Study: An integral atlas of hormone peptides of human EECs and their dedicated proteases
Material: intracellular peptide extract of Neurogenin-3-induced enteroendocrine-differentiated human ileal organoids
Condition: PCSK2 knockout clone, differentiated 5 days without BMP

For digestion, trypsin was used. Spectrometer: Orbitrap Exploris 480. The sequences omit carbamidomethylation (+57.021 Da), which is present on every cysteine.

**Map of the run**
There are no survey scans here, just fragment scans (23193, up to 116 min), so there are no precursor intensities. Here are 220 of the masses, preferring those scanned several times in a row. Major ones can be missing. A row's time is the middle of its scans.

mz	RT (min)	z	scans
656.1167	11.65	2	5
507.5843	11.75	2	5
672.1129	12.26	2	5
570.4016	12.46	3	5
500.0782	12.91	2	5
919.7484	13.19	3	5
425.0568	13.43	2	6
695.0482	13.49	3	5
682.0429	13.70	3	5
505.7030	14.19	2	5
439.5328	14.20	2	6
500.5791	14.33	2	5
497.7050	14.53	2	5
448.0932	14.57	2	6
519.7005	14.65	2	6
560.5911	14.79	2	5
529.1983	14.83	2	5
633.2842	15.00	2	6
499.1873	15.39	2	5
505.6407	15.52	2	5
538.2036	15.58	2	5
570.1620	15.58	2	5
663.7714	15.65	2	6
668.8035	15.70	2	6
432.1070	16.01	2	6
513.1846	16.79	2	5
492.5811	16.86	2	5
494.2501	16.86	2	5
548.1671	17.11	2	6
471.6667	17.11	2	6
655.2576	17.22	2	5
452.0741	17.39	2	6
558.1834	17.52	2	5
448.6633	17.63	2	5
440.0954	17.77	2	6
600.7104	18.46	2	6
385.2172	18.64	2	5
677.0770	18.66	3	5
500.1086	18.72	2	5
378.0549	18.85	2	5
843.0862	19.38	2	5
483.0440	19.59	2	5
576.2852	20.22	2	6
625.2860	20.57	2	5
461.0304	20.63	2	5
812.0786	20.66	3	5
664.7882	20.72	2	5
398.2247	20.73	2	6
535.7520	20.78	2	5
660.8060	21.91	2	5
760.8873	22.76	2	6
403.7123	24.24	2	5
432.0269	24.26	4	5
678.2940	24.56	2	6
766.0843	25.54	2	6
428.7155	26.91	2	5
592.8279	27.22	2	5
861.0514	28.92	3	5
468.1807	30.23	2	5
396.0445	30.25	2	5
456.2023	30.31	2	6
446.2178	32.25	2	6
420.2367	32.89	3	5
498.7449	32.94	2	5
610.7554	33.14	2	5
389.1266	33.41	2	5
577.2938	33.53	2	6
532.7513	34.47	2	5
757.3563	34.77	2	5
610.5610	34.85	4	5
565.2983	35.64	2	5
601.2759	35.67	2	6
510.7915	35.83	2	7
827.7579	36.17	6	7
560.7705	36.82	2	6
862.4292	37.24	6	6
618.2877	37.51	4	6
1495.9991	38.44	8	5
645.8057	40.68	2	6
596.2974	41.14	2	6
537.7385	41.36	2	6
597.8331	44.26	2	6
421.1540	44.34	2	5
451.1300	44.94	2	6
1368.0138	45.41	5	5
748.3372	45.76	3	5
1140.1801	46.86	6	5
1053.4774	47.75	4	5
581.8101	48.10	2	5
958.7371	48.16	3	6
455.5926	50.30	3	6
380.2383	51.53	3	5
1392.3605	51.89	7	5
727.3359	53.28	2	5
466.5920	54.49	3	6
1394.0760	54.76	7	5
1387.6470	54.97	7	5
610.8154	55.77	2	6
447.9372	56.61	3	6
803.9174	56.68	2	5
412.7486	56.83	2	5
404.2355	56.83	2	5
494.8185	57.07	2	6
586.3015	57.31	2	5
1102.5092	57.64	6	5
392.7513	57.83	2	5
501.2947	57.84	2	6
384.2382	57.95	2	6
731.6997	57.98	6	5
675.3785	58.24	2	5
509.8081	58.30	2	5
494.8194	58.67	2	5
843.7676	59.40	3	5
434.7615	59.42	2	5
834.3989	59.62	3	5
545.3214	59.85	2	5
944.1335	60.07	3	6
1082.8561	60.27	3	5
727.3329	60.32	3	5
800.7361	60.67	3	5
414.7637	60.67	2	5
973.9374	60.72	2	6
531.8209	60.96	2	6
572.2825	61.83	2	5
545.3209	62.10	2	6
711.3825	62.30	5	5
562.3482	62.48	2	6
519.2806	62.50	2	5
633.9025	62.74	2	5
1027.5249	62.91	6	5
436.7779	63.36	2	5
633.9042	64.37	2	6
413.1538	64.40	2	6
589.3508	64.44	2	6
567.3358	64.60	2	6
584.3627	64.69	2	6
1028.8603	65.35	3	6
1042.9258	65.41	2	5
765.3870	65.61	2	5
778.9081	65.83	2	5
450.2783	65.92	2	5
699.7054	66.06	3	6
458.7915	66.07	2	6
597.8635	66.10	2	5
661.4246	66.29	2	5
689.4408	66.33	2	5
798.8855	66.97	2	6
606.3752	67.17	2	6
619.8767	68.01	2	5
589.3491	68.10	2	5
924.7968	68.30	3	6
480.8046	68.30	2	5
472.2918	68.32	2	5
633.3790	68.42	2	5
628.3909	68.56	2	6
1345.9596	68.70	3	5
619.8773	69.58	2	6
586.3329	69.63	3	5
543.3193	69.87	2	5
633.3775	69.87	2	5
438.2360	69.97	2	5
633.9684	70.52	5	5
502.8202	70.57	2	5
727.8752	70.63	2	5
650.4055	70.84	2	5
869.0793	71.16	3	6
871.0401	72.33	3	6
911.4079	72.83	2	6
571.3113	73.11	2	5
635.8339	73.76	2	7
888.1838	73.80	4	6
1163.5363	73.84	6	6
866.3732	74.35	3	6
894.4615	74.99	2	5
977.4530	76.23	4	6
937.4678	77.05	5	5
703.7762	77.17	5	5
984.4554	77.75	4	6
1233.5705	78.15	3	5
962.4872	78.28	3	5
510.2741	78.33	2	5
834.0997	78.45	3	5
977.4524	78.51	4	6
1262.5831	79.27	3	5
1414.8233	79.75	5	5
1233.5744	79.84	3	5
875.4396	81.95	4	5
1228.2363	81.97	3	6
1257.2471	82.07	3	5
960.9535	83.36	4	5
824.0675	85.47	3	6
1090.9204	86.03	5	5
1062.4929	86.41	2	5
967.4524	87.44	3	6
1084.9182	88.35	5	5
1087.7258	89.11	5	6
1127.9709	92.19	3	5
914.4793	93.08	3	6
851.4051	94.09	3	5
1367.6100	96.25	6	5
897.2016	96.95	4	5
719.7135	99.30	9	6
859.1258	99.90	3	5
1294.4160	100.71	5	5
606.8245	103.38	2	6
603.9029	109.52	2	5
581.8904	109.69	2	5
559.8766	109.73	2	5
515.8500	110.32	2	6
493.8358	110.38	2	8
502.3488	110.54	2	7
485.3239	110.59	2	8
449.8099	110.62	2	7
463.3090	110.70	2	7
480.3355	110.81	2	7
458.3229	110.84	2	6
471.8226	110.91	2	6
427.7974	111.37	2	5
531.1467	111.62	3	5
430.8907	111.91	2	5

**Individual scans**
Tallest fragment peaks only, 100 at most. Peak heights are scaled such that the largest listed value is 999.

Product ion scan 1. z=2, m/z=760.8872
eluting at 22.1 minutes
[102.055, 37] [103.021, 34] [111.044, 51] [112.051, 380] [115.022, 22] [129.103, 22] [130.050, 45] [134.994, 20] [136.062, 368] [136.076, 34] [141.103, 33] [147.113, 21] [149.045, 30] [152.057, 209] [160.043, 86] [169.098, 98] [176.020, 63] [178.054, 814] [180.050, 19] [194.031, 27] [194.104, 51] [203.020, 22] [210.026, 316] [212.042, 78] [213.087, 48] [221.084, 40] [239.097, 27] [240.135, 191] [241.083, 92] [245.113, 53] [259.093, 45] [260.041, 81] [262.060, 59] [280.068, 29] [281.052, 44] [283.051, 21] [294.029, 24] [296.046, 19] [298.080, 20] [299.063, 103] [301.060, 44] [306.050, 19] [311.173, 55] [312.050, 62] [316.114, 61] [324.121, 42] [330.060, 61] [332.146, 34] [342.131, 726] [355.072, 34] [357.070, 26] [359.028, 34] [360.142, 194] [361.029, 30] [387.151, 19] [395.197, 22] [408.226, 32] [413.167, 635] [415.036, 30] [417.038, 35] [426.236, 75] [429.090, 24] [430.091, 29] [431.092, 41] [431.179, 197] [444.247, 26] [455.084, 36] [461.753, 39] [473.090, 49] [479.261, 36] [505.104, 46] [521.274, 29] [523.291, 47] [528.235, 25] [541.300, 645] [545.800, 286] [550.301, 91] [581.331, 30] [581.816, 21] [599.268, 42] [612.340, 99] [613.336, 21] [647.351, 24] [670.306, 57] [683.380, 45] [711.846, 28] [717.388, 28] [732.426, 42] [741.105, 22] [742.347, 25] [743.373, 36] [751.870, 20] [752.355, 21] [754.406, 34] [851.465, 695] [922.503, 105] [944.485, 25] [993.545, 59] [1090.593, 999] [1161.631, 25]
Putative peptide: (ac)-SETAPAAPAAAPPAEK (high, 99%)
Protein: Histone H1.2 (H1-2, P16403)
Explained peaks:
147.113,y1
444.247,y4
541.300,y5
612.340,y6
683.380,y7
754.406,y8
851.465,y9
426.236,y9(2+)
922.503,y10
461.753,y10(2+)
993.545,y11
1090.593,y12
545.800,y12(2+)
1161.631,y13
130.050,b1
259.093,b2
360.142,b3
431.179,b4
528.235,b5
599.268,b6
670.306,b7
129.103,y1-H2O
523.291,y5-H2O
241.083,b2-H2O
342.131,b3-H2O
413.167,b4-H2O
102.055,a1
332.146,a3
141.103,int. AP-CO
169.098,int. AP
240.135,int. APA
311.173,int. APAA
395.197,int. PPAE
408.226,int. PAAPA
479.261,int. PAAPAA

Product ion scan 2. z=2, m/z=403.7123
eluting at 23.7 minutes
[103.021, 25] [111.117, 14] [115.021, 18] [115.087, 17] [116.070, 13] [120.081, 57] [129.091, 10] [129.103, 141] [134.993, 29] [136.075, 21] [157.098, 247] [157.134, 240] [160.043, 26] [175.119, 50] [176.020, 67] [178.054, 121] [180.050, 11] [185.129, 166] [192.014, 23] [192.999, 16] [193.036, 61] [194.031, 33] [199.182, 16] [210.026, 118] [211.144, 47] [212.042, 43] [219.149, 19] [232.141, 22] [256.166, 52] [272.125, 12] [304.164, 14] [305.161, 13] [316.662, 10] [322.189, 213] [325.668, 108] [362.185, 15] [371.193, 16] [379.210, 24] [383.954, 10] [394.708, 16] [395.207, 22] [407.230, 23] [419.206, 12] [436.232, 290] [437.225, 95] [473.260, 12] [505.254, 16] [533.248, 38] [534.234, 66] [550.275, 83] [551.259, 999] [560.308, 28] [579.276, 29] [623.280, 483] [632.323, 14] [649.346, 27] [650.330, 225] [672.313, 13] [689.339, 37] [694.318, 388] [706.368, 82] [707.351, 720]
Putative peptide: VGVN(deam)GFGR (high, 99%)
Protein: Glyceraldehyde-3-phosphate dehydrogenase (GAPDH, P04406)
Explained peaks:
175.119,y1
232.141,y2
379.210,y3
436.232,y4
551.259,y5
650.330,y6
325.668,y6(2+)
707.351,y7
157.098,b2
256.166,b3
371.193,b4
362.185,y3-NH3
419.206,y4-NH3
534.234,y5-NH3
129.103,a2
394.708,p-H2O(2+)
272.125,int. GVN(deam)
120.081,imm(F)

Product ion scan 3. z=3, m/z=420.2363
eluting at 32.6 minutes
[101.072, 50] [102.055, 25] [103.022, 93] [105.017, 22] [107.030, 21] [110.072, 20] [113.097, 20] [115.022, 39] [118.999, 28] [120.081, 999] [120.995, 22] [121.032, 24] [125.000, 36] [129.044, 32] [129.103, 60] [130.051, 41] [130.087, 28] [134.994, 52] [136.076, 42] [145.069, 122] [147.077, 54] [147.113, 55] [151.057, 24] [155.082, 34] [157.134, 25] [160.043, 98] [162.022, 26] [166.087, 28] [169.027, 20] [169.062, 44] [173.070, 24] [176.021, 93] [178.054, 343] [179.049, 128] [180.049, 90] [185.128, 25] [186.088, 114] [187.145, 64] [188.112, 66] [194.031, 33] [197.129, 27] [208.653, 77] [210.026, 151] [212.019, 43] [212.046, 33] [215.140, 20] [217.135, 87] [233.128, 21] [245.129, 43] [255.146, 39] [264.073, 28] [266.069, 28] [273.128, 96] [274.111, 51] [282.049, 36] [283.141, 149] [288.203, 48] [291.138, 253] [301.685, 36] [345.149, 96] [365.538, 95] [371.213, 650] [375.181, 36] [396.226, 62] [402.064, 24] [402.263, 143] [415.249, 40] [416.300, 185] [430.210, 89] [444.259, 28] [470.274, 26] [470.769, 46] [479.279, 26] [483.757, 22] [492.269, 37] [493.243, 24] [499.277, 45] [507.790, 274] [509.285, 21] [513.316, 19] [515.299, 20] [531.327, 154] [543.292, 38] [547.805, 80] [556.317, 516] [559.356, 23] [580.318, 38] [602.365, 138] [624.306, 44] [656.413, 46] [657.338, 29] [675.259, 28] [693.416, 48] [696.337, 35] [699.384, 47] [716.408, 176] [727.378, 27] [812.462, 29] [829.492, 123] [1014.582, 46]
Putative peptide: FPGQLNADLRK (high, 99%)
Protein: Tubulin beta chain (TUBB, P07437) (or a close relative)
Explained peaks:
147.113,y1
416.300,y3
208.653,y3(2+)
531.327,y4
602.365,y5
301.685,y5(2+)
716.408,y6
829.492,y7
415.249,y7(2+)
479.279,y8(2+)
1014.582,y9
507.790,y9(2+)
556.317,y10(2+)
371.213,y10(3+)
245.129,b2
430.210,b4
543.292,b5
657.338,b6
129.103,y1-H2O
130.087,y1-NH3
513.316,y4-H2O
699.384,y6-NH3
812.462,y7-NH3
470.274,y8-H2O(2+)
470.769,y8-NH3(2+)
499.277,y9-NH3(2+)
547.805,y10-NH3(2+)
217.135,a2
515.299,a5
155.082,int. PG
186.088,int. GQ
283.141,int. PGQ
396.226,int. PGQL
101.072,imm(Q)
120.081,imm(F)

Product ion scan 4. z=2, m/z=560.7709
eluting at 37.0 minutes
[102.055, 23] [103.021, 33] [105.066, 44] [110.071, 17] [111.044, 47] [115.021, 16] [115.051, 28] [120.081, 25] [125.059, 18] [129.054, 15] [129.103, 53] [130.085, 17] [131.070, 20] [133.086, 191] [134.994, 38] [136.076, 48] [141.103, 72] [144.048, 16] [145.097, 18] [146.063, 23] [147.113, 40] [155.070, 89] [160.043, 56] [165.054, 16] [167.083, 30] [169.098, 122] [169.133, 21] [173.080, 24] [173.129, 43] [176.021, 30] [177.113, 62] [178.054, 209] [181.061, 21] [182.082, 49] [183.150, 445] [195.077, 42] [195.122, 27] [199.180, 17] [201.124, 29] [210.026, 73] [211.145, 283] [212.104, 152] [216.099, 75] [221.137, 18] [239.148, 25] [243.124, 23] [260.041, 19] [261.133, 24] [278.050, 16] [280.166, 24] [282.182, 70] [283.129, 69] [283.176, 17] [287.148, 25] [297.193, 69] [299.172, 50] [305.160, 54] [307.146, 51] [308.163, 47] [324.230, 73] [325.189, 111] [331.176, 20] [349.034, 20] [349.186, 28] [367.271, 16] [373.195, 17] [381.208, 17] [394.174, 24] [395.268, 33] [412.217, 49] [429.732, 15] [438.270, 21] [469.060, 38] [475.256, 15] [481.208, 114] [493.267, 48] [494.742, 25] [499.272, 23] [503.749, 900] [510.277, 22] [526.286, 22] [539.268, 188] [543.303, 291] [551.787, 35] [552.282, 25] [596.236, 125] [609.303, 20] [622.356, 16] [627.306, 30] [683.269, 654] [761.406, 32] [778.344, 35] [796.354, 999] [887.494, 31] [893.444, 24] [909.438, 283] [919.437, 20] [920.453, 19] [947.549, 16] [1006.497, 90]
Putative peptide: (carb)-APILSDSSCK (medium, 80%)
Protein: Serine protease 1 (PRSS1, P00760, Bos taurus), a common contaminant, if the peptide is right
Explained peaks:
147.113,y1
307.146,y2
394.174,y3
481.208,y4
596.236,y5
683.269,y6
796.354,y7
909.438,y8
1006.497,y9
503.749,y9(2+)
115.051,b1
212.104,b2
325.189,b3
438.270,b4
129.103,y1-H2O
130.085,y1-NH3
778.344,y7-H2O
494.742,y9-H2O(2+)
297.193,a3
173.129,int. LS-CO
183.150,int. PI-CO
201.124,int. LS
211.145,int. PI
324.230,int. PIL
526.286,int. PILSD

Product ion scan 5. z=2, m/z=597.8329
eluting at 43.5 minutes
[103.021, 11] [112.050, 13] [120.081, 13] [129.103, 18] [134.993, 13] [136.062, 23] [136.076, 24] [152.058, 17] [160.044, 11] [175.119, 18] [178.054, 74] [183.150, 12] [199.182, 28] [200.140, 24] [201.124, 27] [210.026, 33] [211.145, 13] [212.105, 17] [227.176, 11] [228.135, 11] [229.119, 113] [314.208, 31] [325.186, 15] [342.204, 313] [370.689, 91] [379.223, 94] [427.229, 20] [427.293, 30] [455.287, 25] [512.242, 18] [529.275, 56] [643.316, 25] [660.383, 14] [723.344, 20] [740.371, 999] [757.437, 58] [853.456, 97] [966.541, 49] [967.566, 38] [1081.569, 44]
Putative peptide: IDIIPNPQER (high, 99%)
Protein: Heat shock protein HSP 90-beta (HSP90AB1, P08238) (or a close relative)
Explained peaks:
175.119,y1
529.275,y4
643.316,y5
740.371,y6
370.689,y6(2+)
853.456,y7
427.229,y7(2+)
966.541,y8
1081.569,y9
229.119,b2
342.204,b3
455.287,b4
723.344,y6-NH3
201.124,a2
314.208,a3
427.293,a4
183.150,int. IP-CO
199.182,int. II-CO
211.145,int. IP
212.105,int. PN
227.176,int. II
325.186,int. IPN

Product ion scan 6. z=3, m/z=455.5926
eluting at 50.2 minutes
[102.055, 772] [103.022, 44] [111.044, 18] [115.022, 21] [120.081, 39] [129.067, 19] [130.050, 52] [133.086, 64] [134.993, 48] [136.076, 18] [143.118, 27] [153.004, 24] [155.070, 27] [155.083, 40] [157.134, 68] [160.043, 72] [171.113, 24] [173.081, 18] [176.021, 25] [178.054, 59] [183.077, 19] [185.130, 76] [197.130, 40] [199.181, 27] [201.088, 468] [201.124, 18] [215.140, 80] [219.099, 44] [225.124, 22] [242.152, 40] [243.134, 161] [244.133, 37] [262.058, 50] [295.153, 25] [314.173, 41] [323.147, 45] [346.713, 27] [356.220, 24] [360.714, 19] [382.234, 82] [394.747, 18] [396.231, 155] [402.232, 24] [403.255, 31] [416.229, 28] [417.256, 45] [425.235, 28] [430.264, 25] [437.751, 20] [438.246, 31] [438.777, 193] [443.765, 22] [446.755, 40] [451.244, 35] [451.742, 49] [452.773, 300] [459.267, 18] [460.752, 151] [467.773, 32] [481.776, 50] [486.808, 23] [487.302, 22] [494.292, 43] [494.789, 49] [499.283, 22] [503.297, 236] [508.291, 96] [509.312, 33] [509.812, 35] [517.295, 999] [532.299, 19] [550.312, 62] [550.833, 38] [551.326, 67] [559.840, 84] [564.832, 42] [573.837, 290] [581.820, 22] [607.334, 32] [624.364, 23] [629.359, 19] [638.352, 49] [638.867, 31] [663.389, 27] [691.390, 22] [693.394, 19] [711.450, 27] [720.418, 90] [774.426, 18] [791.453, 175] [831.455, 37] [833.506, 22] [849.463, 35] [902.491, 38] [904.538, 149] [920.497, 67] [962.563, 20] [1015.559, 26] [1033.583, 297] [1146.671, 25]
Putative peptide: AGGHKVGLALELEA (high, 99%)
Protein: Non-selective voltage-gated ion channel VDAC2 (VDAC2, P45880)
Explained peaks:
219.099,y2
129.067,b2
323.147,b4
451.244,b5
550.312,b6
607.334,b7
720.418,b8
360.714,b8(2+)
791.453,b9
396.231,b9(2+)
904.538,b10
452.773,b10(2+)
1033.583,b11
517.295,b11(2+)
1146.671,b12
573.837,b12(2+)
638.352,b13(2+)
201.088,y2-H2O
314.173,y3-H2O
532.299,b6-H2O
774.426,b9-NH3
443.765,b10-H2O(2+)
508.291,b11-H2O(2+)
564.832,b12-H2O(2+)
629.359,b13-H2O(2+)
295.153,a4
143.118,int. GL-CO
157.134,int. LA-CO
171.113,int. GL
185.130,int. LA
215.140,int. LE-CO
225.124,int. LE-H2O
242.152,int. GLA
243.134,int. LE
356.220,int. LEL
102.055,imm(E)

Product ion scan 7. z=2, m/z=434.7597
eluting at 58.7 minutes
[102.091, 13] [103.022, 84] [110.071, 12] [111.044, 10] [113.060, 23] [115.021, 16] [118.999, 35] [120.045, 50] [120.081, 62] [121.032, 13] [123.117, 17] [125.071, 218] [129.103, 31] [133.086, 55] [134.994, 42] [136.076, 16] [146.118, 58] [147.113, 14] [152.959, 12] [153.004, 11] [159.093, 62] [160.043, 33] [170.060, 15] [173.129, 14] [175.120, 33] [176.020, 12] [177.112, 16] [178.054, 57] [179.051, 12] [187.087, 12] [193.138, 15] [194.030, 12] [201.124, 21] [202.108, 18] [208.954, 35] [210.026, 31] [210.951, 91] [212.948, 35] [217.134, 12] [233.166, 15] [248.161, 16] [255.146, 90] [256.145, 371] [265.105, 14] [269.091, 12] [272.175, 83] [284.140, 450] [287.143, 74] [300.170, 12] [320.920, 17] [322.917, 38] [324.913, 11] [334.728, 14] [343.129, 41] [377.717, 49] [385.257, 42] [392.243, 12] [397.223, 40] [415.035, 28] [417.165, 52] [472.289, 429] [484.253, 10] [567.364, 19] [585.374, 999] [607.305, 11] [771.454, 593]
Putative peptide: PWISLPR (high, 99%)
Protein: Small ribosomal subunit protein eS4, X isoform (RPS4X, P62701) (or a close relative)
Explained peaks:
175.120,y1
272.175,y2
385.257,y3
472.289,y4
585.374,y5
771.454,y6
284.140,b2
397.223,b3
484.253,b4
255.146,y2-NH3
567.364,y5-H2O
377.717,y6-NH3(2+)
256.145,a2
173.129,int. IS-CO
201.124,int. IS
300.170,int. WI
159.093,imm(W)

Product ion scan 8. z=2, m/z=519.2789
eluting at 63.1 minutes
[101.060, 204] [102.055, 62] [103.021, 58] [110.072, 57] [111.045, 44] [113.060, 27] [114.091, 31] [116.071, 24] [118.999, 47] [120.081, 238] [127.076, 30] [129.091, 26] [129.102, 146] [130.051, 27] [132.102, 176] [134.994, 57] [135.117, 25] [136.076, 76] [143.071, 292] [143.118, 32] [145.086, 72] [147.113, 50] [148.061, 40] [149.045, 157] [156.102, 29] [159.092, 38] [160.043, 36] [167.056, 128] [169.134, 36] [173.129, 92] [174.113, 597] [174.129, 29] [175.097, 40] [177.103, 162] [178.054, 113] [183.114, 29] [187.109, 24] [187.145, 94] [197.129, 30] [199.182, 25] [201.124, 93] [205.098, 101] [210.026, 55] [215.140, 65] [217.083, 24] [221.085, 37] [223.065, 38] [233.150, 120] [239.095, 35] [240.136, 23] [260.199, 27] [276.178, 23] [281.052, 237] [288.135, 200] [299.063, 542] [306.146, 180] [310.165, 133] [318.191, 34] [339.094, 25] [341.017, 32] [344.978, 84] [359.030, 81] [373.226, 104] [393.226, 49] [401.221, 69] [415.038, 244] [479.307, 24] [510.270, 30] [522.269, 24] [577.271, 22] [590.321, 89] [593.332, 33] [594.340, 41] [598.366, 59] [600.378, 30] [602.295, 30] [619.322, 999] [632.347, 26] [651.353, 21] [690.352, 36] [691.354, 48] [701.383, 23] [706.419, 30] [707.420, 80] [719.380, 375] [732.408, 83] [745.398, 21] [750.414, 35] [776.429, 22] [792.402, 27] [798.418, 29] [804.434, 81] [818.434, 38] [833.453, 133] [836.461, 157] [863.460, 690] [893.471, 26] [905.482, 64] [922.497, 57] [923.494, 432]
Putative peptide: GFTIPEAFR (fairly high, 95%)
Protein: Chloride intracellular channel protein 1 (CLIC1, O00299)
Explained peaks:
393.226,y3
522.269,y4
619.322,y5
310.165,y5(2+)
732.408,y6
833.453,y7
205.098,b2
306.146,b3
602.295,y5-NH3
288.135,b3-H2O
401.221,b4-H2O
177.103,a2
510.270,p-H2O(2+)
102.055,imm(E)
120.081,imm(F)

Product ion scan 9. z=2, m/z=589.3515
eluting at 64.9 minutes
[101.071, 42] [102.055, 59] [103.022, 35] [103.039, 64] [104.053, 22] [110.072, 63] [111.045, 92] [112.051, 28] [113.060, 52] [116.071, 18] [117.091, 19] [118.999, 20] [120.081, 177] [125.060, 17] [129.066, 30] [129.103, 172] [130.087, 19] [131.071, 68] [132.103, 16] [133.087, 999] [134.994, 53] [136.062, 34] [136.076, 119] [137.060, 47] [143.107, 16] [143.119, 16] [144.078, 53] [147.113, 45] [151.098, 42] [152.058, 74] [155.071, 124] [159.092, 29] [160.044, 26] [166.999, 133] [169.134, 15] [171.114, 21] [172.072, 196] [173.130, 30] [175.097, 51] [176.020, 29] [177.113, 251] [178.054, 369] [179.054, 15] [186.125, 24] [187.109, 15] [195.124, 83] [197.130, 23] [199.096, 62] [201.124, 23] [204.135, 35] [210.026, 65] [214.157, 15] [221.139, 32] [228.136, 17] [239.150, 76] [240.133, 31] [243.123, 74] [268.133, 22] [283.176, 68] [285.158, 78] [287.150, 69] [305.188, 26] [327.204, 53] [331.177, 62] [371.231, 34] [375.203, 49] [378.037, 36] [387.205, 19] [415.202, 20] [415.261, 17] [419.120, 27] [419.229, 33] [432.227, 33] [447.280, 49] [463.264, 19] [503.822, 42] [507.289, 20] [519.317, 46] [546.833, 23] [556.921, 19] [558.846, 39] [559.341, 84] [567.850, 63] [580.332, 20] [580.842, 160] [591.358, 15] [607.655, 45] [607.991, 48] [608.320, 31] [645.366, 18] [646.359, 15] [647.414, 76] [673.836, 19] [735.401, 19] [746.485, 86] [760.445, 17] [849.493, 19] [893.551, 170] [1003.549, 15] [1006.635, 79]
Putative peptide: (carb)-QIFVKTLTGK (fairly high, 90%)
Protein: Ubiquitin-ribosomal protein eL40 fusion protein (UBA52, P62987) (or a close relative)
Explained peaks:
147.113,y1
204.135,y2
305.188,y3
519.317,y5
647.414,y6
746.485,y7
893.551,y8
447.280,y8(2+)
1006.635,y9
503.822,y9(2+)
172.072,b1
285.158,b2
432.227,b3
760.445,b6
129.103,y1-H2O
130.087,y1-NH3
186.125,y2-H2O
187.109,y2-NH3
268.133,b2-NH3
415.202,b3-NH3
144.078,a1
580.842,p-NH3(2+)
101.071,imm(Q)
120.081,imm(F)

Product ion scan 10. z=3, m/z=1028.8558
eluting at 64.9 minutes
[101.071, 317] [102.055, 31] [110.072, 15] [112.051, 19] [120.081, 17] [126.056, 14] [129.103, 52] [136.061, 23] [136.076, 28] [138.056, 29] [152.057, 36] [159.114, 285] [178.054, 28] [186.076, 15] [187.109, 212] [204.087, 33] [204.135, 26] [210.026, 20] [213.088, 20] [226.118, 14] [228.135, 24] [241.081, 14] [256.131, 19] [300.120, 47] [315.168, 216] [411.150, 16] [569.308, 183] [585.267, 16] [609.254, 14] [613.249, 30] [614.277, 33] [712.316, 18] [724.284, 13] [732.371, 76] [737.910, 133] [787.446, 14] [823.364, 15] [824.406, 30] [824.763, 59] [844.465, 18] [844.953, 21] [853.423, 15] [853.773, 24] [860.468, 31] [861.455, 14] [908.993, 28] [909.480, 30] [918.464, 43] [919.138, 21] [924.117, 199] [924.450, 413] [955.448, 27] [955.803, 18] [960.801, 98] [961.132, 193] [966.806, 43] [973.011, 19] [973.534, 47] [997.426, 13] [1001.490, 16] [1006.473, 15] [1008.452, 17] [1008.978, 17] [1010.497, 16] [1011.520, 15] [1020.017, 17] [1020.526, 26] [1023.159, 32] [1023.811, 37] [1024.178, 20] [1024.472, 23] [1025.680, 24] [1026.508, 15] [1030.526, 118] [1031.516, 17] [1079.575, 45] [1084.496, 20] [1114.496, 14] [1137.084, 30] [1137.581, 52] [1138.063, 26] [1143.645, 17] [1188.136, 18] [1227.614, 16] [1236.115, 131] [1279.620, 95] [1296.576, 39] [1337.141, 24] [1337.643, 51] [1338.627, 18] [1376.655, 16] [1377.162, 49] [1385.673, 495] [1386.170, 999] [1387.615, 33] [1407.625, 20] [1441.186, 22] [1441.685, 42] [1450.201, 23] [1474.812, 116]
Putative peptide: SVQPDSPTDVNQENVPSFGILKYPPRAE (high, 99%)
Protein: Tachykinin-3 (TAC3, Q9UHF0)
Explained peaks:
569.308,y5
732.371,y6
860.468,y7
1143.645,y10
1474.812,y13
737.910,y13(2+)
787.446,y14(2+)
844.465,y15(2+)
908.993,y16(2+)
973.011,y17(2+)
1079.575,y19(2+)
1137.084,y20(2+)
1385.673,y25(2+)
187.109,b2
315.168,b3
614.277,b6
1227.614,y22-NH3(2+)
1377.162,y25-NH3(2+)
1008.452,b10-H2O
159.114,a2
300.120,int. PDS
613.249,int. PDSPTD
101.071,imm(Q)
102.055,imm(E)
120.081,imm(F)
136.076,imm(Y)
1137.581,y20(2+) iso1
1386.170,y25(2+) iso1

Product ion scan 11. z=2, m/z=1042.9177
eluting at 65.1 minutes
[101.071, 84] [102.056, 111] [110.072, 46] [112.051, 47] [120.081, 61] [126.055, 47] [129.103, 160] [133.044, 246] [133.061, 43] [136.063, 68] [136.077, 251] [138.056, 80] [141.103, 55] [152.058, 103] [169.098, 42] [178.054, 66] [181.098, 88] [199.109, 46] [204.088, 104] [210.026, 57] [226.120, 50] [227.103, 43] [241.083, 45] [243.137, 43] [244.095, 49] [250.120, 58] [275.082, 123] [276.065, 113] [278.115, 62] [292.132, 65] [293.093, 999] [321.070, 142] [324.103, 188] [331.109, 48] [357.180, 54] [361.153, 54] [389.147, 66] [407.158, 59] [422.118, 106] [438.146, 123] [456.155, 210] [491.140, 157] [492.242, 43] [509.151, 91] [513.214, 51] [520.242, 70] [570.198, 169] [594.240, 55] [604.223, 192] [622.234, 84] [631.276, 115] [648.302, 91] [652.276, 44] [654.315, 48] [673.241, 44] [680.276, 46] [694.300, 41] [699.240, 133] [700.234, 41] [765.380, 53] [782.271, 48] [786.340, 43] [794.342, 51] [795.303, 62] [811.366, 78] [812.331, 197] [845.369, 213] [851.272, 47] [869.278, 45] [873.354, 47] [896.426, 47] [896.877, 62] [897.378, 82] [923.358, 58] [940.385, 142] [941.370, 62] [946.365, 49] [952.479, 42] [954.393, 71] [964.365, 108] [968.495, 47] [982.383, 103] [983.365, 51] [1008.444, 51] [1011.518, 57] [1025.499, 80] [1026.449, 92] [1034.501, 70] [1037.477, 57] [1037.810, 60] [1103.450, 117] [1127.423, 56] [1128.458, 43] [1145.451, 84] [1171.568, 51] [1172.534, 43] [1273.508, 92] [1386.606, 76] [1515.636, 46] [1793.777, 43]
Putative peptide: CCTSICSLYQLENYCN (high, 99%)
Protein: Insulin (INS, P01308)
Explained peaks:
133.061,y1
293.093,y2
456.155,y3
570.198,y4
699.240,y5
812.331,y6
940.385,y7
1103.450,y8
321.070,b2
422.118,b3
509.151,b4
622.234,b5
782.271,b6
982.383,b8
1145.451,b9
1273.508,b10
1386.606,b11
1515.636,b12
275.082,y2-H2O
276.065,y2-NH3
438.146,y3-H2O
795.303,y6-NH3
923.358,y7-NH3
491.140,b4-H2O
604.223,b5-H2O
964.365,b8-H2O
133.044,a1
594.240,a5
954.393,a8
243.137,int. LE
244.095,int. EN
250.120,int. NY-CO
278.115,int. NY
292.132,int. YQ
324.103,int. YC
357.180,int. LEN
361.153,int. SIC
389.147,int. ENY-H2O
407.158,int. ENY
520.242,int. LENY
101.071,imm(Q)
102.056,imm(E)
136.077,imm(Y)

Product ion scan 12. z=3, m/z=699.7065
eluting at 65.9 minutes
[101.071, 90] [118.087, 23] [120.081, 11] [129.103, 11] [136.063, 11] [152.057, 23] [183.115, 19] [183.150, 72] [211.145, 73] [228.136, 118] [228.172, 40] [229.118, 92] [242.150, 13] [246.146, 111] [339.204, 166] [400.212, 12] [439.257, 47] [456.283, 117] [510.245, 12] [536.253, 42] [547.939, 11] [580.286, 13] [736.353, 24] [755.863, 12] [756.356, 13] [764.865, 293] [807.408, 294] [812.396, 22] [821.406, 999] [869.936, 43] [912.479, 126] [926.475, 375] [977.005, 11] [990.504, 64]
Putative peptide: GWRPSSREDSLEAGLPLQV (fairly high, 90%)
Protein: Chromogranin-A (CHGA, P10645)
Explained peaks:
118.087,y1
246.146,y2
456.283,y4
400.212,b3
536.253,b9(2+)
736.353,b13(2+)
764.865,b14(2+)
821.406,b15(2+)
869.936,b16(2+)
926.475,b17(2+)
990.504,b18(2+)
228.136,y2-H2O
229.118,y2-NH3
439.257,y4-NH3
755.863,b14-H2O(2+)
756.356,b14-NH3(2+)
812.396,b15-H2O(2+)
183.150,int. LP-CO
211.145,int. LP
242.150,int. LQ
339.204,int. PLQ
101.071,imm(Q)

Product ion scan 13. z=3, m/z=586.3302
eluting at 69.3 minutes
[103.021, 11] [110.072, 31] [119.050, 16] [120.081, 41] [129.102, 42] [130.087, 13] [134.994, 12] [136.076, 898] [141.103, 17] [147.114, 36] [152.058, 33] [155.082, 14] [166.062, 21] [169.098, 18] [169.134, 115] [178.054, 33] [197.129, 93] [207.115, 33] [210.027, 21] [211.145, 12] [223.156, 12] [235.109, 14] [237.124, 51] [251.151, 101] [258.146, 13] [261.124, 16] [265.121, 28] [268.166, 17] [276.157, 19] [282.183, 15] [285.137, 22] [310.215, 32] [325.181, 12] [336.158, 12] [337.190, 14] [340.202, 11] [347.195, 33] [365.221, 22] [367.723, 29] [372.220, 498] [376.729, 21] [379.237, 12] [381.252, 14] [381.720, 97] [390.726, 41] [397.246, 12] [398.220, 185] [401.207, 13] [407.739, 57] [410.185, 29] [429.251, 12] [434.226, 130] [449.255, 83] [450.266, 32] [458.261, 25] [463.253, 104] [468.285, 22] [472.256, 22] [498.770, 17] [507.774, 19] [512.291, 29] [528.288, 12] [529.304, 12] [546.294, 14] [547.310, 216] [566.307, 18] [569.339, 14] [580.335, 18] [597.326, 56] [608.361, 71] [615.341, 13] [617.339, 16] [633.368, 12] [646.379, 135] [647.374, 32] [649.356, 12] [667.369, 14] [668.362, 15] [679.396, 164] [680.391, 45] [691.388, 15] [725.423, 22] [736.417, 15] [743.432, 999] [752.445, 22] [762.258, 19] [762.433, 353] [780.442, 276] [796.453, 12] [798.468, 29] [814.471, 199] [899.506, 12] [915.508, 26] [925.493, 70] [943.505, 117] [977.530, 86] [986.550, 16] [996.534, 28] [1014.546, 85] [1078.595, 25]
Putative peptide: IHFPLATYAPVISAEK (high, 99%)
Protein: Tubulin alpha-1B chain (TUBA1B, P68363) (or a close relative)
Explained peaks:
147.114,y1
276.157,y2
347.195,y3
434.226,y4
547.310,y5
646.379,y6
743.432,y7
372.220,y7(2+)
814.471,y8
407.739,y8(2+)
977.530,y9
251.151,b2
398.220,b3
608.361,b5
679.396,b6
340.202,b6(2+)
780.442,b7
390.726,b7(2+)
943.505,b8
472.256,b8(2+)
1014.546,b9
507.774,b9(2+)
129.102,y1-H2O
130.087,y1-NH3
258.146,y2-H2O
529.304,y5-H2O
725.423,y7-H2O
796.453,y8-H2O
566.307,y11-H2O(2+)
762.433,b7-H2O
381.720,b7-H2O(2+)
925.493,b8-H2O
463.253,b8-H2O(2+)
996.534,b9-H2O
498.770,b9-H2O(2+)
223.156,a2
752.445,a7
915.508,a8
986.550,a9
141.103,int. AP-CO
169.098,int. AP
169.134,int. PV-CO
197.129,int. PV
207.115,int. YA-CO
211.145,int. PL
235.109,int. YA
237.124,int. TY-CO
265.121,int. TY
268.166,int. APV
282.183,int. PLA
285.137,int. HF
310.215,int. PVI
336.158,int. ATY
381.252,int. APVI
397.246,int. PVIS
401.207,int. ISAE
429.251,int. FPLA
468.285,int. PVISA
546.294,int. PLATY
597.326,int. PVISAE
110.072,imm(H)
120.081,imm(F)
136.076,imm(Y)

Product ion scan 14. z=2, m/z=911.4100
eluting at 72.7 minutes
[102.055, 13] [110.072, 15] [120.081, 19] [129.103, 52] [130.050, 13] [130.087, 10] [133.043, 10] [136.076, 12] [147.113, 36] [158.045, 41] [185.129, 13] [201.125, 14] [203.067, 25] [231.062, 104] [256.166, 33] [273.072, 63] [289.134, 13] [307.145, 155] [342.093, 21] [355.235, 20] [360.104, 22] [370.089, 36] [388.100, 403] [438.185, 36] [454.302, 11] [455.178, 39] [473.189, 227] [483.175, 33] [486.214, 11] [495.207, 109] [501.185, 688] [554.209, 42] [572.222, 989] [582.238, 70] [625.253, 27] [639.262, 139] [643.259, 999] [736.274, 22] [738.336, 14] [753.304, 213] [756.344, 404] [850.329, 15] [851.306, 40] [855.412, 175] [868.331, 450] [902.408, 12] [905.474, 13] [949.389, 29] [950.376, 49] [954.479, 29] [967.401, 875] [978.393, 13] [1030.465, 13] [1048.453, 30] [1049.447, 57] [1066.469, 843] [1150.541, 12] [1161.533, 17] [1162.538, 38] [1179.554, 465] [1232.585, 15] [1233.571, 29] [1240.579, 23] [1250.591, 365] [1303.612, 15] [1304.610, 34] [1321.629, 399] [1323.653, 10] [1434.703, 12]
Putative peptide: (ac)-DDDIAALVVDNGSGMCK (high, 99%)
Protein: Actin, cytoplasmic 1 (ACTB, P60709)
Explained peaks:
147.113,y1
307.145,y2
438.185,y3
495.207,y4
582.238,y5
639.262,y6
753.304,y7
868.331,y8
967.401,y9
1066.469,y10
1179.554,y11
1250.591,y12
1321.629,y13
1434.703,y14
158.045,b1
273.072,b2
388.100,b3
501.185,b4
572.222,b5
643.259,b6
756.344,b7
855.412,b8
954.479,b9
1240.579,b12
129.103,y1-H2O
130.087,y1-NH3
289.134,y2-H2O
736.274,y7-NH3
850.329,y8-H2O
851.306,y8-NH3
949.389,y9-H2O
950.376,y9-NH3
1048.453,y10-H2O
1049.447,y10-NH3
1161.533,y11-H2O
1232.585,y12-H2O
1233.571,y12-NH3
1303.612,y13-H2O
1304.610,y13-NH3
370.089,b3-H2O
483.175,b4-H2O
554.209,b5-H2O
625.253,b6-H2O
738.336,b7-H2O
130.050,a1
360.104,a3
473.189,a4
902.408,p-H2O(2+)
185.129,int. IA
203.067,int. DD-CO
231.062,int. DD
256.166,int. IAA
355.235,int. AALV
133.043,imm(C(cam))

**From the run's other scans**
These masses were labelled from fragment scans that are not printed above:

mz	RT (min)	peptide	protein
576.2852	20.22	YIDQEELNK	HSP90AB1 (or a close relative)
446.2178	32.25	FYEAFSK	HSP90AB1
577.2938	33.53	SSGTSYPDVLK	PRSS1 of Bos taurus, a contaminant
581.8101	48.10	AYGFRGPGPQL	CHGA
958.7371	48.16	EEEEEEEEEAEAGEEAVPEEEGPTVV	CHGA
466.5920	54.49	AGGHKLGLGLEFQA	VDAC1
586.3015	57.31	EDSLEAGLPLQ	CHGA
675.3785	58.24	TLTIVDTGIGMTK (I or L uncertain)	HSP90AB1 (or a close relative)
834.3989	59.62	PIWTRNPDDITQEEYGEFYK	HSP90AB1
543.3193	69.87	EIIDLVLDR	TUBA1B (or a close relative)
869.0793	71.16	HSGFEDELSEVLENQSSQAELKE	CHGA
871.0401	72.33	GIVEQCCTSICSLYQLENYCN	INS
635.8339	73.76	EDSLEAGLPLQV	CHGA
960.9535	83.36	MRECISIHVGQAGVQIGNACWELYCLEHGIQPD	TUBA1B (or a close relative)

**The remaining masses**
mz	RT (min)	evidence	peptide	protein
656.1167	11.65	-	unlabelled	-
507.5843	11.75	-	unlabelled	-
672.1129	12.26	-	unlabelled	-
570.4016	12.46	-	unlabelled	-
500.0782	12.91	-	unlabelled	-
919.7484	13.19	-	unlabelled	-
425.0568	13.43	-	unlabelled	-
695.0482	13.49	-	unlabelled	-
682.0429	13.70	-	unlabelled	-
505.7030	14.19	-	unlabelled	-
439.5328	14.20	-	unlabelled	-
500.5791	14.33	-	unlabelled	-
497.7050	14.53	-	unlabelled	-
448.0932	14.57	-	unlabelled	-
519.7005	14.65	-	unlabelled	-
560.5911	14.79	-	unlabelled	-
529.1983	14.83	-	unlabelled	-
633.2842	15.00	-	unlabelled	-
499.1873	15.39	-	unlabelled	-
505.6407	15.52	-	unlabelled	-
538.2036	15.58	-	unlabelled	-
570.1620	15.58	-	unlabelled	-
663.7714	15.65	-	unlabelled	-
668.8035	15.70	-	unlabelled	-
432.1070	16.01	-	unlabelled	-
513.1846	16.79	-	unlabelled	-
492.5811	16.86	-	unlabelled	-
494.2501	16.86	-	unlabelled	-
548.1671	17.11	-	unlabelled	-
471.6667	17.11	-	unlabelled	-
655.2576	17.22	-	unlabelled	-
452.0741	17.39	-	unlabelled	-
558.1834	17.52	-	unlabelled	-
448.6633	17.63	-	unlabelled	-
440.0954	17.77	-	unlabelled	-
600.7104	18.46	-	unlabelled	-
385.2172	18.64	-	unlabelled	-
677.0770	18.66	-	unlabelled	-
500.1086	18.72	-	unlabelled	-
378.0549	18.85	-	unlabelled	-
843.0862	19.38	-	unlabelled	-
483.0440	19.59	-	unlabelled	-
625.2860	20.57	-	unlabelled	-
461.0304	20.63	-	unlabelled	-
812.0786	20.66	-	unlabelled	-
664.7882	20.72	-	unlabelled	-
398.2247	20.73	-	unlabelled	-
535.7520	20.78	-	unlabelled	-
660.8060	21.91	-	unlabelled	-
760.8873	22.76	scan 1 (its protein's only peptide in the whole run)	(ac)-SETAPAAPAAAPPAEK	H1-2 (rests on one peptide)
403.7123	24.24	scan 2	VGVN(deam)GFGR	GAPDH
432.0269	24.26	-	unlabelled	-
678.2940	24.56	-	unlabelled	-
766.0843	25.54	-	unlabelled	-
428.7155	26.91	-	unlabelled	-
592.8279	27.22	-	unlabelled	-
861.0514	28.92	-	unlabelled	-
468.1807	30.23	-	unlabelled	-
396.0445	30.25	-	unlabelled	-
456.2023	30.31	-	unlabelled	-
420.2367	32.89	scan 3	FPGQLNADLRK	TUBB (or a close relative)
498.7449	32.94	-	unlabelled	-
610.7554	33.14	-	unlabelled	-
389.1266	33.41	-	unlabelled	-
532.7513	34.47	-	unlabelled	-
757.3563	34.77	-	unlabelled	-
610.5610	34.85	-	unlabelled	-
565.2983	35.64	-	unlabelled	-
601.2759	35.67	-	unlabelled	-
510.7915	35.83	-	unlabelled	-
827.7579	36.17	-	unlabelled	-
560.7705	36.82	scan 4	(carb)-APILSDSSCK (uncertain)	PRSS1 of Bos taurus, a contaminant, if the peptide is right
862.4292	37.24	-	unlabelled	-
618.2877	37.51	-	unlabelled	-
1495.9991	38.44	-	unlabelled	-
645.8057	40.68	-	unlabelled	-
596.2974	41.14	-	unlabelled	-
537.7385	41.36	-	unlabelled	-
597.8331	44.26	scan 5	IDIIPNPQER	HSP90AB1 (or a close relative)
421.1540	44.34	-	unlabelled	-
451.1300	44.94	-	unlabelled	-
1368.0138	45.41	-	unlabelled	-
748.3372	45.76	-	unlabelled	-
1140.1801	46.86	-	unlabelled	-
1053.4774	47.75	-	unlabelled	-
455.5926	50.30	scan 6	AGGHKVGLALELEA	VDAC2
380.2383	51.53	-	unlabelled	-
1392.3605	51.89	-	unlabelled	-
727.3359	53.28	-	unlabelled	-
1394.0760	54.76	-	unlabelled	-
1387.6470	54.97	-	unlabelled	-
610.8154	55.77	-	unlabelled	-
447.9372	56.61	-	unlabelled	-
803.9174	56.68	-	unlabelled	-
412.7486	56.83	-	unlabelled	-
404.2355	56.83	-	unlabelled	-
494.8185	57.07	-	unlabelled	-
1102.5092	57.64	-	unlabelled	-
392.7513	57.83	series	probably a PEG-type polymer or detergent, one of a series 44.026 Da apart in neutral mass	-
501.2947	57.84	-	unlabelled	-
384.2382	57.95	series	probably a PEG-type polymer or detergent, one of a series 44.026 Da apart in neutral mass	-
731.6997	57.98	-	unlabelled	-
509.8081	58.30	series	probably a PEG-type polymer or detergent, one of a series 44.026 Da apart in neutral mass	-
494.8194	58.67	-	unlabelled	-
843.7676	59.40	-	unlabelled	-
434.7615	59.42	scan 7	PWISLPR	RPS4X (or a close relative)
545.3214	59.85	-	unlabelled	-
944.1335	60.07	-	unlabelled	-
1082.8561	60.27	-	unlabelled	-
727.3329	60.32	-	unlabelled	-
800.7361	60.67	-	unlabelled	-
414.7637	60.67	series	probably a PEG-type polymer or detergent, one of a series 44.026 Da apart in neutral mass	-
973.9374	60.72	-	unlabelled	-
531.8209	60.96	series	probably a PEG-type polymer or detergent, one of a series 44.026 Da apart in neutral mass	-
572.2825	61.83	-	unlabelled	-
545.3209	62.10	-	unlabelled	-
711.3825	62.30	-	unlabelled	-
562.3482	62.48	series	probably a PEG-type polymer or detergent, one of a series 44.026 Da apart in neutral mass	-
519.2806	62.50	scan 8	GFTIPEAFR	CLIC1
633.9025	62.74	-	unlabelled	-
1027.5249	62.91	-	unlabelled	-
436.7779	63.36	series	probably a PEG-type polymer or detergent, one of a series 44.026 Da apart in neutral mass	-
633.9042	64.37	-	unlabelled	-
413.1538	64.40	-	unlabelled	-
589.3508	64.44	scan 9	(carb)-QIFVKTLTGK	UBA52 (or a close relative)
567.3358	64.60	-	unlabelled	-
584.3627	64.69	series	probably a PEG-type polymer or detergent, one of a series 44.026 Da apart in neutral mass	-
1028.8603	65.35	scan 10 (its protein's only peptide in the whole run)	SVQPDSPTDVNQENVPSFGILKYPPRAE	TAC3 (rests on one peptide)
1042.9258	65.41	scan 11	CCTSICSLYQLENYCN	INS
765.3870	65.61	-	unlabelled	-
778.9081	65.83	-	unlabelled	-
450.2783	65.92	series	probably a PEG-type polymer or detergent, one of a series 44.026 Da apart in neutral mass	-
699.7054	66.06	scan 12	GWRPSSREDSLEAGLPLQV	CHGA
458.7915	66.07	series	probably a PEG-type polymer or detergent, one of a series 44.026 Da apart in neutral mass	-
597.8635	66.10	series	probably a PEG-type polymer or detergent, one of a series 44.026 Da apart in neutral mass	-
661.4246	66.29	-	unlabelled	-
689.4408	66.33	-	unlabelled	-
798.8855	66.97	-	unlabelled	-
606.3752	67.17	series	probably a PEG-type polymer or detergent, one of a series 44.026 Da apart in neutral mass	-
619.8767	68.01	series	probably a PEG-type polymer or detergent, one of a series 44.026 Da apart in neutral mass	-
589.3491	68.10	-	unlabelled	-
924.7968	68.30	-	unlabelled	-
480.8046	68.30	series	probably a PEG-type polymer or detergent, one of a series 44.026 Da apart in neutral mass	-
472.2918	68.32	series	probably a PEG-type polymer or detergent, one of a series 44.026 Da apart in neutral mass	-
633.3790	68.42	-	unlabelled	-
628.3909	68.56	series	probably a PEG-type polymer or detergent, one of a series 44.026 Da apart in neutral mass	-
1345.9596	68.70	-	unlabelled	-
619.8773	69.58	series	probably a PEG-type polymer or detergent, one of a series 44.026 Da apart in neutral mass	-
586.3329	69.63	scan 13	IHFPLATYAPVISAEK	TUBA1B (or a close relative)
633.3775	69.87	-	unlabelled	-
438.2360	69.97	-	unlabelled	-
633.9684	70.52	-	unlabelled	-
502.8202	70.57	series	probably a PEG-type polymer or detergent, one of a series 44.026 Da apart in neutral mass	-
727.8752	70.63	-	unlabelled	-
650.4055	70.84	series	probably a PEG-type polymer or detergent, one of a series 44.026 Da apart in neutral mass	-
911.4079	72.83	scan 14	(ac)-DDDIAALVVDNGSGMCK	ACTB
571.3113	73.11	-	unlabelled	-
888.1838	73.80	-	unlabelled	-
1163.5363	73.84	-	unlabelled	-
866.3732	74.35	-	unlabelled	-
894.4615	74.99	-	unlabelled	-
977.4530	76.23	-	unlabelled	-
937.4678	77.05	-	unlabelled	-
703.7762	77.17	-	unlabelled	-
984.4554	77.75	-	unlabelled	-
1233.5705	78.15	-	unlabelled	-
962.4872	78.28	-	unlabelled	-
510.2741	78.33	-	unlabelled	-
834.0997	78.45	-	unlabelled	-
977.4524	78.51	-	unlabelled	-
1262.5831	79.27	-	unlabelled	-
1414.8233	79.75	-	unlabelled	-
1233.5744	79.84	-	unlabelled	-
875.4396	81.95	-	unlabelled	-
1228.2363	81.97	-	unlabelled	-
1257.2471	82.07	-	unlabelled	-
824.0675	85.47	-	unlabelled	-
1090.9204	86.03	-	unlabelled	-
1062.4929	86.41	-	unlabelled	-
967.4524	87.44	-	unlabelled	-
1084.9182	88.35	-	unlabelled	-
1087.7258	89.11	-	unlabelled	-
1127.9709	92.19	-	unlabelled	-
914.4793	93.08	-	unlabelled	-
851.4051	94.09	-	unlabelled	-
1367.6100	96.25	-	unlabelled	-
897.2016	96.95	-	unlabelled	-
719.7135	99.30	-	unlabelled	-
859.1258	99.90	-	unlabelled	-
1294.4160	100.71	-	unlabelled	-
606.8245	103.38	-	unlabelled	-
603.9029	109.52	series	probably a PEG-type polymer or detergent, one of a series 44.026 Da apart in neutral mass	-
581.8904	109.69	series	probably a PEG-type polymer or detergent, one of a series 44.026 Da apart in neutral mass	-
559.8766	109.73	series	probably a PEG-type polymer or detergent, one of a series 44.026 Da apart in neutral mass	-
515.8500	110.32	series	probably a PEG-type polymer or detergent, one of a series 44.026 Da apart in neutral mass	-
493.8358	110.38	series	probably a PEG-type polymer or detergent, one of a series 44.026 Da apart in neutral mass	-
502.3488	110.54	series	probably a PEG-type polymer or detergent, one of a series 44.026 Da apart in neutral mass	-
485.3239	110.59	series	probably a PEG-type polymer or detergent, one of a series 44.026 Da apart in neutral mass	-
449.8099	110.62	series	probably a PEG-type polymer or detergent, one of a series 44.026 Da apart in neutral mass	-
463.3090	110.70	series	probably a PEG-type polymer or detergent, one of a series 44.026 Da apart in neutral mass	-
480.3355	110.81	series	probably a PEG-type polymer or detergent, one of a series 44.026 Da apart in neutral mass	-
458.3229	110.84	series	probably a PEG-type polymer or detergent, one of a series 44.026 Da apart in neutral mass	-
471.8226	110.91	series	probably a PEG-type polymer or detergent, one of a series 44.026 Da apart in neutral mass	-
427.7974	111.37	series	probably a PEG-type polymer or detergent, one of a series 44.026 Da apart in neutral mass	-
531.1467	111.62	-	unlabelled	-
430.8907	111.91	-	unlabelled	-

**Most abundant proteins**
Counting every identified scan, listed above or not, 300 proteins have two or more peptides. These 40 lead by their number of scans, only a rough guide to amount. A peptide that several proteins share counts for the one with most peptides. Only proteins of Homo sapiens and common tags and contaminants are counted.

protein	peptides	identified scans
Heat shock protein HSP 90-beta (HSP90AB1, P08238)	44	144
Chromogranin-A (CHGA, P10645)	46	111
Actin, cytoplasmic 2 (ACTG1, P63261)	39	103
Elongation factor 1-alpha 1 (EEF1A1, P68104) (or a close relative)	24	66
Serine protease 1 (PRSS1, P00760, Bos taurus), a common contaminant	19	66
Tubulin beta chain (TUBB, P07437)	20	63
Tubulin alpha-1B chain (TUBA1B, P68363) (or a close relative)	23	58
Alpha-enolase (ENO1, P06733)	25	51
Heat shock cognate 71 kDa protein (HSPA8, P11142)	23	50
Pyruvate kinase PKM (PKM, P14618)	25	48
Keratin, type II cytoskeletal 8 (KRT8, P05787)	28	43
Elongation factor 2 (EEF2, P13639)	24	43
Ezrin (EZR, P15311)	22	39
Glyceraldehyde-3-phosphate dehydrogenase (GAPDH, P04406)	21	39
Insulin (INS, P01308)	11	39
Heat shock protein HSP 90-alpha (HSP90AA1, P07900)	18	37
Annexin A2 (ANXA2, P07355)	20	35
Alpha-actinin-1 (ACTN1, P12814)	23	34
Epidermal growth factor receptor (EGFR, P00533)	23	31
Keratin, type I cytoskeletal 18 (KRT18, P05783)	23	31
L-lactate dehydrogenase A chain (LDHA, P00338)	15	31
Peptidyl-prolyl cis-trans isomerase A (PPIA, P62937)	11	31
Peroxiredoxin-1 (PRDX1, Q06830)	11	30
Fatty acid synthase (FASN, P49327)	24	28
Endoplasmin (HSP90B1, P14625)	18	27
14-3-3 protein zeta/delta (YWHAZ, P63104)	12	27
60 kDa heat shock protein, mitochondrial (HSPD1, P10809)	16	24
Keratin, type II cytoskeletal 7 (KRT7, P08729)	15	24
Endoplasmic reticulum chaperone BiP (HSPA5, P11021)	14	21
Phosphoglycerate kinase 1 (PGK1, P00558)	12	21
Nucleoside diphosphate kinase B (NME2, P22392)	12	21
Fructose-bisphosphate aldolase A (ALDOA, P04075)	9	21
Heat shock 70 kDa protein 1A (HSPA1A, P0DMV8)	15	19
Protein disulfide-isomerase A3 (PDIA3, P30101)	14	19
Histone H2A type 1-C (H2AC6, Q93077) (or a close relative)	11	19
Glutathione S-transferase P (GSTP1, P09211)	11	19
Cofilin-1 (CFL1, P23528)	10	19
Macrophage migration inhibitory factor (MIF, P14174)	6	19
Epidermal growth factor receptor kinase substrate 8 (EPS8, Q12929)	12	18
Calreticulin (CALR, P27797)	10	18